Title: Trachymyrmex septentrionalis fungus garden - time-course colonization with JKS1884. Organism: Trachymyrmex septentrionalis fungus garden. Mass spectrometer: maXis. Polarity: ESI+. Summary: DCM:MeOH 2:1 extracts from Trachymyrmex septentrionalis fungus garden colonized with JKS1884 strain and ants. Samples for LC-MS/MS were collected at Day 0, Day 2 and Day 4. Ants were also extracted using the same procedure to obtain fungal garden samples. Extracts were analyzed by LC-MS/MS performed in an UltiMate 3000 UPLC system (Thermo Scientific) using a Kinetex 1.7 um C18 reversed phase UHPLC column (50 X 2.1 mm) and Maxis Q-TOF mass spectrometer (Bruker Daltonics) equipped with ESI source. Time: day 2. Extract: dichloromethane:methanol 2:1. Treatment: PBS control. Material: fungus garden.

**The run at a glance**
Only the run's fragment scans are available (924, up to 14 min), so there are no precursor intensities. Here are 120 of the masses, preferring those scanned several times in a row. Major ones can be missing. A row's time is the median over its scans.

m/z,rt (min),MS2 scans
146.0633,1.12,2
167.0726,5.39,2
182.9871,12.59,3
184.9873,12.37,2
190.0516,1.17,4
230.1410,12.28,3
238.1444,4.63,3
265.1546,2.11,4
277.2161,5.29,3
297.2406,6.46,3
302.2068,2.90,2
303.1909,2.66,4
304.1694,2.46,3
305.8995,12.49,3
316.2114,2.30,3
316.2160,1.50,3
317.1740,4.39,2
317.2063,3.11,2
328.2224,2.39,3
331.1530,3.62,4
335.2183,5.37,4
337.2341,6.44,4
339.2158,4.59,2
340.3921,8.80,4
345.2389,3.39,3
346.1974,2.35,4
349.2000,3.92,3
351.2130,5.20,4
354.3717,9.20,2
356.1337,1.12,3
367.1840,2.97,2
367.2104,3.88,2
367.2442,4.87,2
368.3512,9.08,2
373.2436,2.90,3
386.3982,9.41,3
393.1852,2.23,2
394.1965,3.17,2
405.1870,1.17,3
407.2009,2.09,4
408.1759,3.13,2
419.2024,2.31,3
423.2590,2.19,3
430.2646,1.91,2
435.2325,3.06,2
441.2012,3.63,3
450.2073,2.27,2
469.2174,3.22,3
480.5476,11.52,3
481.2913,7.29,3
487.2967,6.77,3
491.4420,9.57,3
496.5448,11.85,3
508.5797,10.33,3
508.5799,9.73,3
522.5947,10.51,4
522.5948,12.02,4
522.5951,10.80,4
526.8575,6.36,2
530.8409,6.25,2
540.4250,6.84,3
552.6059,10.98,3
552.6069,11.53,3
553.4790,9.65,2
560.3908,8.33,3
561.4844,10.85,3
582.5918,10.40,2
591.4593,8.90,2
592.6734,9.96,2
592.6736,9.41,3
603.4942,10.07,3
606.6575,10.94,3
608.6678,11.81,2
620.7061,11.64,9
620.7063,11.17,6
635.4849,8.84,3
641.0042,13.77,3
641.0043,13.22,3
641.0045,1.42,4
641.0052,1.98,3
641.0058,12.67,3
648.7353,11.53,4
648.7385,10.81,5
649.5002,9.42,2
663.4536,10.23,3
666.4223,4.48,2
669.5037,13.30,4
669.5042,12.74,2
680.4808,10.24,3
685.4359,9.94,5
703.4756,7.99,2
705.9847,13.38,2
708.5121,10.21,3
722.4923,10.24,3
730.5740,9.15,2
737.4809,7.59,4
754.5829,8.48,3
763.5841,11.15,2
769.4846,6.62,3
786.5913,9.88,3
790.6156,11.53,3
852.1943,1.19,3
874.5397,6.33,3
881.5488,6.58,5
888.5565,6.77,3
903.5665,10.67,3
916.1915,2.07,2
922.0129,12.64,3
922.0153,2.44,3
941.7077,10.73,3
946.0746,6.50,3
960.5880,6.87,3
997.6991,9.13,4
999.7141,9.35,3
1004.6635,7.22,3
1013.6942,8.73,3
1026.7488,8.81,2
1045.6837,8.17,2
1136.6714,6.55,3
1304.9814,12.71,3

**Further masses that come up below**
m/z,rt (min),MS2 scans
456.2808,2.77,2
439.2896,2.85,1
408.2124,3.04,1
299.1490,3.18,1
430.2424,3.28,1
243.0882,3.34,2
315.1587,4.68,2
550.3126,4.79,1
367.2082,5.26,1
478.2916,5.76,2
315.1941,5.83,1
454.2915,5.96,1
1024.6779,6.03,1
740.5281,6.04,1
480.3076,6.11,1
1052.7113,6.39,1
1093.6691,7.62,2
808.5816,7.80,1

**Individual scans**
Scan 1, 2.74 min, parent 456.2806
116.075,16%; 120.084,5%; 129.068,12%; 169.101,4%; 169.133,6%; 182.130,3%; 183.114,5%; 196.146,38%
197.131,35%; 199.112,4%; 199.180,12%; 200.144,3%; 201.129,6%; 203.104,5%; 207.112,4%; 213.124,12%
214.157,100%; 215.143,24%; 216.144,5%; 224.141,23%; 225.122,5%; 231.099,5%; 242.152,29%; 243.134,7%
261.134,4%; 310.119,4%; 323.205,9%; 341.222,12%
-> Tentatively Gln-Leu-Val-Pro, CC(C)CC(NC(=O)C(N)CCC(N)=O)C(=O)NC(C(=O)N1CCCC1C(=O)O)C(C)C or a related isomer (C21H37N5O6, [M+H]+). (p = 0.51).
Candidates for C21H37N5O6 [M+H]+, with the chance of each:
  Gln-Leu-Val-Pro, CC(C)CC(NC(=O)C(N)CCC(N)=O)C(=O)NC(C(=O)N1CCCC1C(=O)O)C(C)C, p=0.23
  CCC(C)C(NC(=O)C(N)CCC(N)=O)C(=O)NC(C(=O)N1CCCC1C(=O)O)C(C)C (in silico), p=0.06
  other, p=0.71
Peaks:
  242.152 = C11H20N3O3+
  231.099 = C9H15N2O5+
  224.141 = C11H18N3O2+
  214.157 = C10H20N3O2+
  213.124 = C10H17N2O3+
  203.104 = C8H15N2O4+
  201.129 = C14H17O+
  199.112 = C14H15O+
  196.146 = C10H18N3O+
  183.114 = C9H15N2O2+
  169.133 = C9H17N2O+

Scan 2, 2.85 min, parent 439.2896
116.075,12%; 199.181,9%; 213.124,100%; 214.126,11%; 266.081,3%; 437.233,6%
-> Tentatively CCC(C)C(N)C(=O)NC(CC(C)C)C(=O)N1CCCC1C(=O)N1CCCC1C(=O)O or a related isomer (C22H38N4O5, [M+H]+). (p = 0.51). Likely class: Polypeptides.
Candidates for C22H38N4O5 [M+H]+, with the chance of each:
  CCC(C)C(N)C(=O)NC(CC(C)C)C(=O)N1CCCC1C(=O)N1CCCC1C(=O)O, p=0.15
  CCC(C)C(NC(=O)C(N)CC(C)C)C(=O)N1CCCC1C(=O)N1CCCC1C(=O)O (in silico), p=0.06
  CC(C)CC(N)C(=O)NC(CC(C)C)C(=O)N1CCCC1C(=O)N1CCCC1C(=O)O (in silico), p=0.05
  CCC(C)C(N)C(=O)NC(C(=O)N1CCCC1C(=O)N1CCCC1C(=O)O)C(C)CC (in silico), p=0.04
  other, p=0.70
Peaks:
  213.124 = C10H17N2O3+
  199.181 = C11H23N2O+

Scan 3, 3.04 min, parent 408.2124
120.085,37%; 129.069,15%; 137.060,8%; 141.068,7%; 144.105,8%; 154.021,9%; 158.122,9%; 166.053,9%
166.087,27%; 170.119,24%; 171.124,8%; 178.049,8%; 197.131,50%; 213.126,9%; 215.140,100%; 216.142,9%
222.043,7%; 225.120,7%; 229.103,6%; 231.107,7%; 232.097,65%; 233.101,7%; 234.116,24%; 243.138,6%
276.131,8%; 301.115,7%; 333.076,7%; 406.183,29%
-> Tentatively Glu-Ile-Phe, CCC(C)C(NC(=O)C(N)CCC(=O)O)C(=O)NC(Cc1ccccc1)C(=O)O or a related isomer (C20H29N3O6, [M+H]+). (p = 0.52).
Candidates for C20H29N3O6 [M+H]+, with the chance of each:
  Glu-Ile-Phe, CCC(C)C(NC(=O)C(N)CCC(=O)O)C(=O)NC(Cc1ccccc1)C(=O)O, p=0.23
  Glu-Leu-Phe, CC(C)CC(NC(=O)C(N)CCC(=O)O)C(=O)NC(Cc1ccccc1)C(=O)O, p=0.05
  other, p=0.72
Peaks:
  232.097 = C13H14NO3+
  229.103 = C18H13+
  215.140 = C10H19N2O3+
  197.131 = C10H17N2O2+
  170.119 = C9H16NO2+
  166.087 = C9H12NO2+
  137.060 = C8H9O2+

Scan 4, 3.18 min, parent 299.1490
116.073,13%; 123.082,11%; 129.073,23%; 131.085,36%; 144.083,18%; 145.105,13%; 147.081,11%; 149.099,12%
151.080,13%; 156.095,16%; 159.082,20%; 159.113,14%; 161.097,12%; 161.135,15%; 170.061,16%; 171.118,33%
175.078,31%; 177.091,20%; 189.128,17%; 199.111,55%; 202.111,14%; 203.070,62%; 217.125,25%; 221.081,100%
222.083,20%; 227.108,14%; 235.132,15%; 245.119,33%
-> Tentatively Hydroheptilidic-acid, CC(C)C1CCC2(O)COC(=O)C2C1C=C(CO)C(=O)O or a related isomer (C15H22O6, [M+H]+). (p = 0.56).
Candidates for C15H22O6 [M+H]+, with the chance of each:
  Hydroheptilidic-acid, CC(C)C1CCC2(O)COC(=O)C2C1C=C(CO)C(=O)O, p=0.36
  CC(C)C1CCC(O)(CO)C2C(=O)OCC(C(=O)O)=CC12, p=0.11
  C=C(C(=O)O)C(O)C1C(C(C)C)CCC2(O)COC(=O)C12, p=0.04
  other, p=0.49
Peaks:
  245.119 = C15H17O3+
  227.108 = C15H15O2+
  221.081 = C12H13O4+
  217.125 = C14H17O2+
  203.070 = C12H11O3+
  189.128 = C13H17O+
  171.118 = C13H15+
  161.097 = C11H13O+
  159.082 = C11H11O+
  156.095 = C12H12+•
  147.081 = C10H11O+
  131.085 = C10H11+

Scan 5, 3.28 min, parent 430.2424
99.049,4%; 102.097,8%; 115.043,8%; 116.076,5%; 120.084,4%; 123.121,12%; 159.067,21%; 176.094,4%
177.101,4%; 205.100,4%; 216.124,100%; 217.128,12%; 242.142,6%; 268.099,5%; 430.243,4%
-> Tentatively COC(=O)CCC(=O)OCCN1C(C)(C)CC(OC(=O)CCC(=O)OC)CC1(C)C (C21H35NO8, [M+H]+). A better scan would help confirm this. (p = 0.58).
Candidates for C21H35NO8 [M+H]+, with the chance of each:
  COC(=O)CCC(=O)OCCN1C(C)(C)CC(OC(=O)CCC(=O)OC)CC1(C)C, p=0.58
  other, p=0.42
Peaks:
  430.243 = C21H36NO8+ (precursor)
  216.124 = C10H18NO4+
  159.067 = C7H11O4+

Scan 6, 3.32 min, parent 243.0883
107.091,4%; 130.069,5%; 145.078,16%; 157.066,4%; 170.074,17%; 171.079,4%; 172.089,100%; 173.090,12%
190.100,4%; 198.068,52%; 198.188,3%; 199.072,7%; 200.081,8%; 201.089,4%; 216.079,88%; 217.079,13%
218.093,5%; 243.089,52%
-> lumichrome, C12H10N4O2, [M+H]+, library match (level 2). SMILES Cc1cc2nc3nc(O)nc(O)c3nc2cc1C.
Peaks:
  243.089 = C12H11N4O2+ (precursor)
  216.079 = C11H10N3O2+
  198.068 = C11H8N3O+
  172.089 = C10H10N3+
  145.078 = C9H9N2+

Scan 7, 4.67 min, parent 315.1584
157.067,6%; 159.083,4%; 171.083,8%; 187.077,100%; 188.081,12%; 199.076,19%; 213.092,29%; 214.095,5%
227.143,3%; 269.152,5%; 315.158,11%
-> Tentatively CC(=O)c1ccc2c(c1)C(=O)CC1C(C)(C(=O)O)CCCC21C (C19H22O4, [M+H]+). (p = 0.60).
Candidates for C19H22O4 [M+H]+, with the chance of each:
  CC(=O)c1ccc2c(c1)C(=O)CC1C(C)(C(=O)O)CCCC21C, p=0.60
  other, p=0.40
Peaks:
  315.158 = C19H23O4+ (precursor)
  213.092 = C14H13O2+
  199.076 = C13H11O2+
  187.077 = C12H11O2+

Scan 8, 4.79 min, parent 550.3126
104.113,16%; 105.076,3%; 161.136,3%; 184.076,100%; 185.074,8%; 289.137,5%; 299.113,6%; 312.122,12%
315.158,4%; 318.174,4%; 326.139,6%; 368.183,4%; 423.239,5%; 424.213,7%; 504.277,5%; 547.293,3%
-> A weak lead: PS 20:0, C26H50NO10P, [M+H-H2O]+. (p = 0.58).
Peaks:
  504.277 = C24H43NO8P+
  424.213 = C18H35NO8P+
  368.183 = C15H31NO7P+
  326.139 = C12H25NO7P+
  315.158 = C12H28O7P+
  312.122 = C11H23NO7P+

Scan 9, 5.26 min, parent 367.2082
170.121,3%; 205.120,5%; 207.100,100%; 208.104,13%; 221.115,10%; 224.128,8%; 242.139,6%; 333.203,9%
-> A weak lead: FA 18:2;O4, C18H32O6, [M+Na]+. (p = 0.53).
Peaks:
  221.115 = C11H18NaO3+
  207.100 = C10H16NaO3+
  205.120 = C11H18NaO2+

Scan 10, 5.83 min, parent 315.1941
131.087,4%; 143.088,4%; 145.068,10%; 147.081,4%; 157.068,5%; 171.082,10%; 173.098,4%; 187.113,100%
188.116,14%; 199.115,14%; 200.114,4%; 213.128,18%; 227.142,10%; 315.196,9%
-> Level 2: 1,4a-dimethyl-9-oxo-7-propan-2-yl-3,4,10,10a-tetrahydro-2H-phenanthrene-1-carboxylic acid | C20H26O3 | [M+H]+ | CC(C)c1ccc2c(c1)C(=O)CC1C(C)(C(=O)O)CCCC21C.
Peaks:
  315.196 = C20H27O3+ (precursor)
  213.128 = C15H17O+
  187.113 = C13H15O+
  173.098 = C12H13O+
  171.082 = C12H11O+
  147.081 = C10H11O+
  131.087 = C10H11+

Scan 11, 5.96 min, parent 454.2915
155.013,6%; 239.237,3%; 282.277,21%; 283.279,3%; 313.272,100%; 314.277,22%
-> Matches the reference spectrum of LPE 16:0: C21H44NO7P, ion [M+H]+.
Peaks:
  239.237 = C16H31O+

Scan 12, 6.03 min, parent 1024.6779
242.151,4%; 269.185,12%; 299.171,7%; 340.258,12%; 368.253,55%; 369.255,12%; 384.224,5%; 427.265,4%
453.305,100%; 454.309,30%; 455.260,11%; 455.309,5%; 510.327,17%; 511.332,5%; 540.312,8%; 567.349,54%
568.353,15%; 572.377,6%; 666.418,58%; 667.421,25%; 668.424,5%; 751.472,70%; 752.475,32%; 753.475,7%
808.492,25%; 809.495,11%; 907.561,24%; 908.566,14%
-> [M+H]+ of C49H89N11O12; probably Hypocrin NPDG D, CCCCCCCC(=O)NC(C)(C)C(=O)NCC(=O)NC(C(=O)NC(C)(C)C(=O)NCC(=O)NCC(=O)NC(C(=O)NC(C)(C)C(=O)NCC(=O)NC(C(=O)NC(CO)CC(C)C)C(C)C)C(C)C)C(C)C or a near isomer. (p = 0.75).
Peaks:
  908.566 = C42H74N11O11+
  907.561 = C43H75N10O11+
  269.185 = C10H21N8O+
  242.151 = C11H20N3O3+

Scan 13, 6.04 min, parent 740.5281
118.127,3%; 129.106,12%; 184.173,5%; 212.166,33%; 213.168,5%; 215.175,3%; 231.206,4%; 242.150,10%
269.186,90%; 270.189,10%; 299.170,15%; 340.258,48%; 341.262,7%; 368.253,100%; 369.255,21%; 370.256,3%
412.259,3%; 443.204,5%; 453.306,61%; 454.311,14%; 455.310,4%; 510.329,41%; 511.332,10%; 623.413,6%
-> Tentatively Hypocrin NPDG A, CCCCCCCC(=O)NC(C)(C)C(=O)NCC(=O)NC(C(=O)NC(C)(C)C(=O)NCC(=O)NC(C(=O)NC(CO)CC(C)C)C(C)CC)C(C)C or a related isomer (C37H69N7O8, [M+H]+). (p = 0.52).
Candidates for C37H69N7O8 [M+H]+, with the chance of each:
  Hypocrin NPDG A, CCCCCCCC(=O)NC(C)(C)C(=O)NCC(=O)NC(C(=O)NC(C)(C)C(=O)NCC(=O)NC(C(=O)NC(CO)CC(C)C)C(C)CC)C(C)C, p=0.33
  other, p=0.67
Peaks:
  623.413 = C31H55N6O7+
  453.306 = C18H41N6O7+
  368.253 = C14H34N5O6+
  340.258 = C13H34N5O5+
  242.150 = C11H20N3O3+
  212.166 = C12H22NO2+

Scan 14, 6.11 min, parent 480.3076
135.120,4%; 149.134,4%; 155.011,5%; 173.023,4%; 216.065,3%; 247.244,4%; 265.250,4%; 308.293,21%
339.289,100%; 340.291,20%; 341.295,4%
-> lysophosphatidylethanolamine; LPE 18:1; C23H46NO7P; [M+H]+. The chain is known only by its carbons and double bonds.
Peaks:
  339.289 = C21H39O3+
  173.023 = C3H10O6P+
  155.011 = C3H8O5P+

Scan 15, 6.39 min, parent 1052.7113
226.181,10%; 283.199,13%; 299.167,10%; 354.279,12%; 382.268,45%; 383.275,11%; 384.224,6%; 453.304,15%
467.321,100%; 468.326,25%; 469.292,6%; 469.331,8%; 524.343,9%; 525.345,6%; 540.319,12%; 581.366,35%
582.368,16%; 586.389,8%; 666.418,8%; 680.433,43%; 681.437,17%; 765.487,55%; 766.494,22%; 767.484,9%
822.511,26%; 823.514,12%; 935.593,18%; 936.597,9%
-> Tentatively CCCCCCCC(=O)NC(C)(CC)C(=O)NCC(=O)NC(C(=O)NC(C)(C)C(=O)NCC(=O)NCC(=O)NC(C(=O)NC(C)(C)C(=O)NCC(=O)NC(C(=O)NC(CO)CC(C)C)C(C)CC)C(C)C)C(C)C or a related isomer (C51H93N11O12, [M+H]+). (p = 0.52). Likely class: Polypeptides.
Candidates for C51H93N11O12 [M+H]+, with the chance of each:
  CCCCCCCC(=O)NC(C)(CC)C(=O)NCC(=O)NC(C(=O)NC(C)(C)C(=O)NCC(=O)NCC(=O)NC(C(=O)NC(C)(C)C(=O)NCC(=O)NC(C(=O)NC(CO)CC(C)C)C(C)CC)C(C)C)C(C)C, p=0.31
  Hypocrin NPDG G, CCCCCCCC(=O)NC(C)(C)C(=O)NCC(=O)NC(CC(C)C)C(=O)NC(C)(C)C(=O)NCC(=O)NCC(=O)NC(C(=O)NC(C)(C)C(=O)NCC(=O)NC(C(=O)NC(CO)CC(C)C)C(C)CC)C(C)C, p=0.04
  other, p=0.65
Peaks:
  936.597 = C44H78N11O11+
  935.593 = C45H79N10O11+
  226.181 = C13H24NO2+

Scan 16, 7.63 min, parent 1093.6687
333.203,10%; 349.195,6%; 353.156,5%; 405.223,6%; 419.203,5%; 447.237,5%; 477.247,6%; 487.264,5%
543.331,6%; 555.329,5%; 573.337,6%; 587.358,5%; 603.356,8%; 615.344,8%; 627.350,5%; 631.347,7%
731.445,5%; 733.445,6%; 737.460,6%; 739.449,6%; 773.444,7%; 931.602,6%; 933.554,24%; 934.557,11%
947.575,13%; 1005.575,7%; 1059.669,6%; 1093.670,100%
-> A weak lead: PI 52:10, C61H99O13P, [M+Na]+. This ion alone may not settle the call. (p = 0.53).
Peaks:
  1093.670 = C61H99NaO13P+ (precursor)
  947.575 = C52H84O13P+
  353.156 = C25H21O2+

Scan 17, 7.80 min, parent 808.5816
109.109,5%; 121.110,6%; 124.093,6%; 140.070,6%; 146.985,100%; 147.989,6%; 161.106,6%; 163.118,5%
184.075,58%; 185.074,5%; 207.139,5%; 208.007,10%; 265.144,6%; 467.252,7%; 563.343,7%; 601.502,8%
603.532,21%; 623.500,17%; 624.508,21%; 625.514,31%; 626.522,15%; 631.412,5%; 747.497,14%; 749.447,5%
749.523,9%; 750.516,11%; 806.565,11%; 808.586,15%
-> Probably PC 38:5, C46H82NO8P, as [M+H]+. (p = 0.71).
Peaks:
  808.586 = C46H83NO8P+ (precursor)
  623.500 = C34H72O7P+
  265.144 = C15H21O4+
  207.139 = C13H19O2+
  184.075 = C5H15NO4P+
  146.985 = C4H4O4P+
  140.070 = C7H10NO2+

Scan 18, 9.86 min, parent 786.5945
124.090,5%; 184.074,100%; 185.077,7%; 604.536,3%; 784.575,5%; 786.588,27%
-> phosphatidylcholine; PC 36:2; C44H84NO8P; [M+H]+.
Peaks:
  184.074 = C5H15NO4P+

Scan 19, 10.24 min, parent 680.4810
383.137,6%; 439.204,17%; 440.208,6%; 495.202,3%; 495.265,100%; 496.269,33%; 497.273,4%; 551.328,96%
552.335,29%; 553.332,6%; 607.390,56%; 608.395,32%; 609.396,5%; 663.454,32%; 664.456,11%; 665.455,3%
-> Likely Tris(2,4-di-tert-butylphenyl)phosphate, CC(C)(C)c1ccc(OP(=O)(Oc2ccc(C(C)(C)C)cc2C(C)(C)C)Oc2ccc(C(C)(C)C)cc2C(C)(C)C)c(C(C)(C)C)c1 (C42H63O4P, [M+NH4]+). (p = 0.80). Likely class: Organic phosphoric acids and derivatives.
Candidates for C42H63O4P [M+NH4]+, with the chance of each:
  Tris(2,4-di-tert-butylphenyl)phosphate, CC(C)(C)c1ccc(OP(=O)(Oc2ccc(C(C)(C)C)cc2C(C)(C)C)Oc2ccc(C(C)(C)C)cc2C(C)(C)C)c(C(C)(C)C)c1, p=0.80
  other, p=0.20
Peaks:
  663.454 = C42H64O4P+
  607.390 = C38H56O4P+
  551.328 = C34H48O4P+
  495.265 = C30H40O4P+
  439.204 = C26H32O4P+

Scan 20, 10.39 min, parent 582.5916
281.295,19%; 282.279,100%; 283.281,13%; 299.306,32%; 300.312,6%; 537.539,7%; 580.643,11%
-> Tentatively N-[2-(hexadecanoylamino)ethyl]octadecanamide, CCCCCCCCCCCCCCCCCC(=O)NCCNC(=O)CCCCCCCCCCCCCCC or a related isomer (C36H72N2O2, [M+NH4]+). (p = 0.70).
Peaks:
  537.539 = C34H69N2O2+
  299.306 = C18H39N2O+
  282.279 = C18H36NO+

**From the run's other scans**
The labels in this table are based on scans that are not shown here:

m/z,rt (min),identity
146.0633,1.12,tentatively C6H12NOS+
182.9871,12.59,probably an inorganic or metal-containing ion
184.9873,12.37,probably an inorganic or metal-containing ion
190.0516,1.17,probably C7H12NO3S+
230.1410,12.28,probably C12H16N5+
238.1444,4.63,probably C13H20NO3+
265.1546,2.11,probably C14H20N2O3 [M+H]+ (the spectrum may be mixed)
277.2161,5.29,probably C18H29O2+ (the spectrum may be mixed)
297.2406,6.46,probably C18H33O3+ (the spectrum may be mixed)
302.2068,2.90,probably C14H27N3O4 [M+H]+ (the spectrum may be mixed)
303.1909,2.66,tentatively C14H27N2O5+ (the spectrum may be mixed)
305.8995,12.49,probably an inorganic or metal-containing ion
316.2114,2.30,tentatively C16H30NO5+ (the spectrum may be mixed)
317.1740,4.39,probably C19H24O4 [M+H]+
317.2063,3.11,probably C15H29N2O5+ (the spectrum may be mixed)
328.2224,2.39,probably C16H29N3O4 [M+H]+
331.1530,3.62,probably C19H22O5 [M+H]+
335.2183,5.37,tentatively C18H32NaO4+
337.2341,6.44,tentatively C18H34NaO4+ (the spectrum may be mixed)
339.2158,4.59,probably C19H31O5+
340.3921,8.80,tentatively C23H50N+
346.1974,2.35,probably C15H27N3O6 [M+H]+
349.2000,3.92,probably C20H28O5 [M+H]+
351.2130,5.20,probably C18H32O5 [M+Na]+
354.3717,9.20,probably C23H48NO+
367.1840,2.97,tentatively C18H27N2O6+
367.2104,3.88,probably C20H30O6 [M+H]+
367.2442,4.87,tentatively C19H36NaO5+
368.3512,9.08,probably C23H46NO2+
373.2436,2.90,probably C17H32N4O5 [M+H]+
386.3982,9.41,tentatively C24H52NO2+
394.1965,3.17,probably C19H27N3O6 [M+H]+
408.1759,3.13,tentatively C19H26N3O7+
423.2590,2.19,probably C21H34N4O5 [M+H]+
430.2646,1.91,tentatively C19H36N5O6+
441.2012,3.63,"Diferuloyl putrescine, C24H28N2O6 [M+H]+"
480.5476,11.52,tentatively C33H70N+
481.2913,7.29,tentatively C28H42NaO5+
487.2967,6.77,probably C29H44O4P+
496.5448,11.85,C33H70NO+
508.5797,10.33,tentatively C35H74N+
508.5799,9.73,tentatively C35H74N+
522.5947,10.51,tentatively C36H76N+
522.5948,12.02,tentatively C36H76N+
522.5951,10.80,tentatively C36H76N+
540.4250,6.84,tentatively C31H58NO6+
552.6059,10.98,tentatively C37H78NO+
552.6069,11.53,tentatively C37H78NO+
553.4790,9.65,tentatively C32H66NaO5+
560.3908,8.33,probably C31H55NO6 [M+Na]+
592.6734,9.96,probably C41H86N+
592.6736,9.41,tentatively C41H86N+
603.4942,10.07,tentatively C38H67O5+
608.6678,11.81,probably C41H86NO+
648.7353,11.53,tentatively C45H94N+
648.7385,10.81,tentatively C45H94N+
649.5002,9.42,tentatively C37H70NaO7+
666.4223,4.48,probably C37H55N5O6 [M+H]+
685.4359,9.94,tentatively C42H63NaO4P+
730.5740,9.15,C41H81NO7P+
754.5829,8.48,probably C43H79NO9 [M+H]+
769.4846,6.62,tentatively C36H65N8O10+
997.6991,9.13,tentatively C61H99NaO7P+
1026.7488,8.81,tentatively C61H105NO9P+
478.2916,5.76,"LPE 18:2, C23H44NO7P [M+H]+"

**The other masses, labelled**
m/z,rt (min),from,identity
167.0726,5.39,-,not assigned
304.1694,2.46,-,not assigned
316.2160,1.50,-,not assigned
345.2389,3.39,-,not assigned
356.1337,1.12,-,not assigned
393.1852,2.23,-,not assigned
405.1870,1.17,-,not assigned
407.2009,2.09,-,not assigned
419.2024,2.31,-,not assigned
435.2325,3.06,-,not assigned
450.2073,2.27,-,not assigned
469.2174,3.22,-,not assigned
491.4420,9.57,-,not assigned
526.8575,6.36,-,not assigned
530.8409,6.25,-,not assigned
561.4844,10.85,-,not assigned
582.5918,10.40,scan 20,"tentatively N-[2-(hexadecanoylamino)ethyl]octadecanamide or an isomer, C36H72N2O2 [M+NH4]+, usually a lab contaminant"
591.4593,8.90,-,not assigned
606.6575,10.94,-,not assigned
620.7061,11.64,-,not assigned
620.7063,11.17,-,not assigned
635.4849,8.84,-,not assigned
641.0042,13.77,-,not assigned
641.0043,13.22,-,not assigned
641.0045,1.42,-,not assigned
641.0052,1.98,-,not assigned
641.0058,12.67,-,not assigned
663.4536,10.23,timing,"probably [M+H]+ of the molecule that gives 680.4808 (likely Tris(2,4-di-tert-butylphenyl)phosphate), usually a lab contaminant"
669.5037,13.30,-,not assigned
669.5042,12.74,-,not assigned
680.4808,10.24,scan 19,"likely Tris(2,4-di-tert-butylphenyl)phosphate, C42H63O4P [M+NH4]+, usually a lab contaminant"
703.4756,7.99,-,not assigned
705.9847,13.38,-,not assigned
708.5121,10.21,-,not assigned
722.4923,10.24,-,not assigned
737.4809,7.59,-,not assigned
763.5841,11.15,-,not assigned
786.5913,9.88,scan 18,"PC 36:2, C44H84NO8P [M+H]+"
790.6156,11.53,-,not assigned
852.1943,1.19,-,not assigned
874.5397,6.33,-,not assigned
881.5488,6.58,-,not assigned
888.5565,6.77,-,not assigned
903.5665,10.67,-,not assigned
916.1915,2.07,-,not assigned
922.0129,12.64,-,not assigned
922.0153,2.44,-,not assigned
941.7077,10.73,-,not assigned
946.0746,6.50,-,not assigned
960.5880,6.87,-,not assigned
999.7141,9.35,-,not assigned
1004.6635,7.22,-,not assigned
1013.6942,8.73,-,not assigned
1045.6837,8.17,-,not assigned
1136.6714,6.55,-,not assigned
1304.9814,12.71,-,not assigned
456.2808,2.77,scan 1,"tentatively Gln-Leu-Val-Pro or an isomer, C21H37N5O6 [M+H]+"
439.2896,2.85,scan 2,"tentatively CCC(C)C(N)C(=O)NC(CC(C)C)C(=O)N1CCCC1C(=O)N1CCCC1C(=O)O or an isomer, C22H38N4O5 [M+H]+"
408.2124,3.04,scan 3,"tentatively Glu-Ile-Phe or an isomer, C20H29N3O6 [M+H]+"
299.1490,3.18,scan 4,"tentatively Hydroheptilidic-acid or an isomer, C15H22O6 [M+H]+"
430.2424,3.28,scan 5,"tentatively COC(=O)CCC(=O)OCCN1C(C)(C)CC(OC(=O)CCC(=O)OC)CC1(C)C, C21H35NO8 [M+H]+, usually a lab contaminant"
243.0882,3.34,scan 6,"putatively lumichrome, C12H10N4O2 [M+H]+"
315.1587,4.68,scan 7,"tentatively CC(=O)c1ccc2c(c1)C(=O)CC1C(C)(C(=O)O)CCCC21C, C19H22O4 [M+H]+"
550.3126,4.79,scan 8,"tentatively PS 20:0, C26H50NO10P [M+H-H2O]+"
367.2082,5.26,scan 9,"tentatively FA 18:2;O4, C18H32O6 [M+Na]+"
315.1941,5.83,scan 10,"putatively 1,4a-dimethyl-9-oxo-7-propan-2-yl-3,4,10,10a-tetrahydro-2H-phenanthrene-1-carboxylic acid, C20H26O3 [M+H]+"
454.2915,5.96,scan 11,"putatively LPE 16:0, C21H44NO7P [M+H]+"
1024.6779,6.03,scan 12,"likely Hypocrin NPDG D or an isomer, C49H89N11O12 [M+H]+"
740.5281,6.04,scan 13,"tentatively Hypocrin NPDG A or an isomer, C37H69N7O8 [M+H]+"
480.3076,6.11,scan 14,"LPE 18:1, C23H46NO7P [M+H]+"
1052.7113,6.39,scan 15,"tentatively CCCCCCCC(=O)NC(C)(CC)C(=O)NCC(=O)NC(C(=O)NC(C)(C)C(=O)NCC(=O)NCC(=O)NC(C(=O)NC(C)(C)C(=O)NCC(=O)NC(C(=O)NC(CO)CC(C)C)C(C)CC)C(C)C)C(C)C or an isomer, C51H93N11O12 [M+H]+"
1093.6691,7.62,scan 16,"tentatively PI 52:10, C61H99O13P [M+Na]+"
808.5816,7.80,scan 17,"likely PC 38:5, C46H82NO8P [M+H]+"

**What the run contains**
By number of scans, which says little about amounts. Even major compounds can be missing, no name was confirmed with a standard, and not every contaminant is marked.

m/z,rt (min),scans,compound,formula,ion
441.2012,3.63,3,Diferuloyl putrescine,C24H28N2O6,[M+H]+
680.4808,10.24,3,"likely Tris(2,4-di-tert-butylphenyl)phosphate, usually a lab contaminant",C42H63O4P,[M+NH4]+
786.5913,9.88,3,PC 36:2,C44H84NO8P,[M+H]+
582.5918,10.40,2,"tentatively N-[2-(hexadecanoylamino)ethyl]octadecanamide or an isomer, usually a lab contaminant",C36H72N2O2,[M+NH4]+
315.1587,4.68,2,tentatively CC(=O)c1ccc2c(c1)C(=O)CC1C(C)(C(=O)O)CCCC21C,C19H22O4,[M+H]+
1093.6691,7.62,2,tentatively PI 52:10,C61H99O13P,[M+Na]+
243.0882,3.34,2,putatively lumichrome,C12H10N4O2,[M+H]+
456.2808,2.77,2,tentatively Gln-Leu-Val-Pro or an isomer,C21H37N5O6,[M+H]+
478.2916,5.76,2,LPE 18:2,C23H44NO7P,[M+H]+
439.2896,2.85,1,tentatively CCC(C)C(N)C(=O)NC(CC(C)C)C(=O)N1CCCC1C(=O)N1CCCC1C(=O)O or an isomer,C22H38N4O5,[M+H]+
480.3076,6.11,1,LPE 18:1,C23H46NO7P,[M+H]+
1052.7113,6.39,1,tentatively CCCCCCCC(=O)NC(C)(CC)C(=O)NCC(=O)NC(C(=O)NC(C)(C)C(=O)NCC(=O)NCC(=O)NC(C(=O)NC(C)(C)C(=O)NCC(=O)NC(C(=O)NC(CO)CC(C)C)C(C)CC)C(C)C)C(C)C or an isomer,C51H93N11O12,[M+H]+
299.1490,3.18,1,tentatively Hydroheptilidic-acid or an isomer,C15H22O6,[M+H]+
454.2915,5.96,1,putatively LPE 16:0,C21H44NO7P,[M+H]+
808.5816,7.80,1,likely PC 38:5,C46H82NO8P,[M+H]+
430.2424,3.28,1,"tentatively COC(=O)CCC(=O)OCCN1C(C)(C)CC(OC(=O)CCC(=O)OC)CC1(C)C, usually a lab contaminant",C21H35NO8,[M+H]+
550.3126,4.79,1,tentatively PS 20:0,C26H50NO10P,[M+H-H2O]+
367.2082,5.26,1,tentatively FA 18:2;O4,C18H32O6,[M+Na]+
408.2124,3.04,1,tentatively Glu-Ile-Phe or an isomer,C20H29N3O6,[M+H]+
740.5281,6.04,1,tentatively Hypocrin NPDG A or an isomer,C37H69N7O8,[M+H]+
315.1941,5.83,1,"putatively 1,4a-dimethyl-9-oxo-7-propan-2-yl-3,4,10,10a-tetrahydro-2H-phenanthrene-1-carboxylic acid",C20H26O3,[M+H]+
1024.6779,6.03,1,likely Hypocrin NPDG D or an isomer,C49H89N11O12,[M+H]+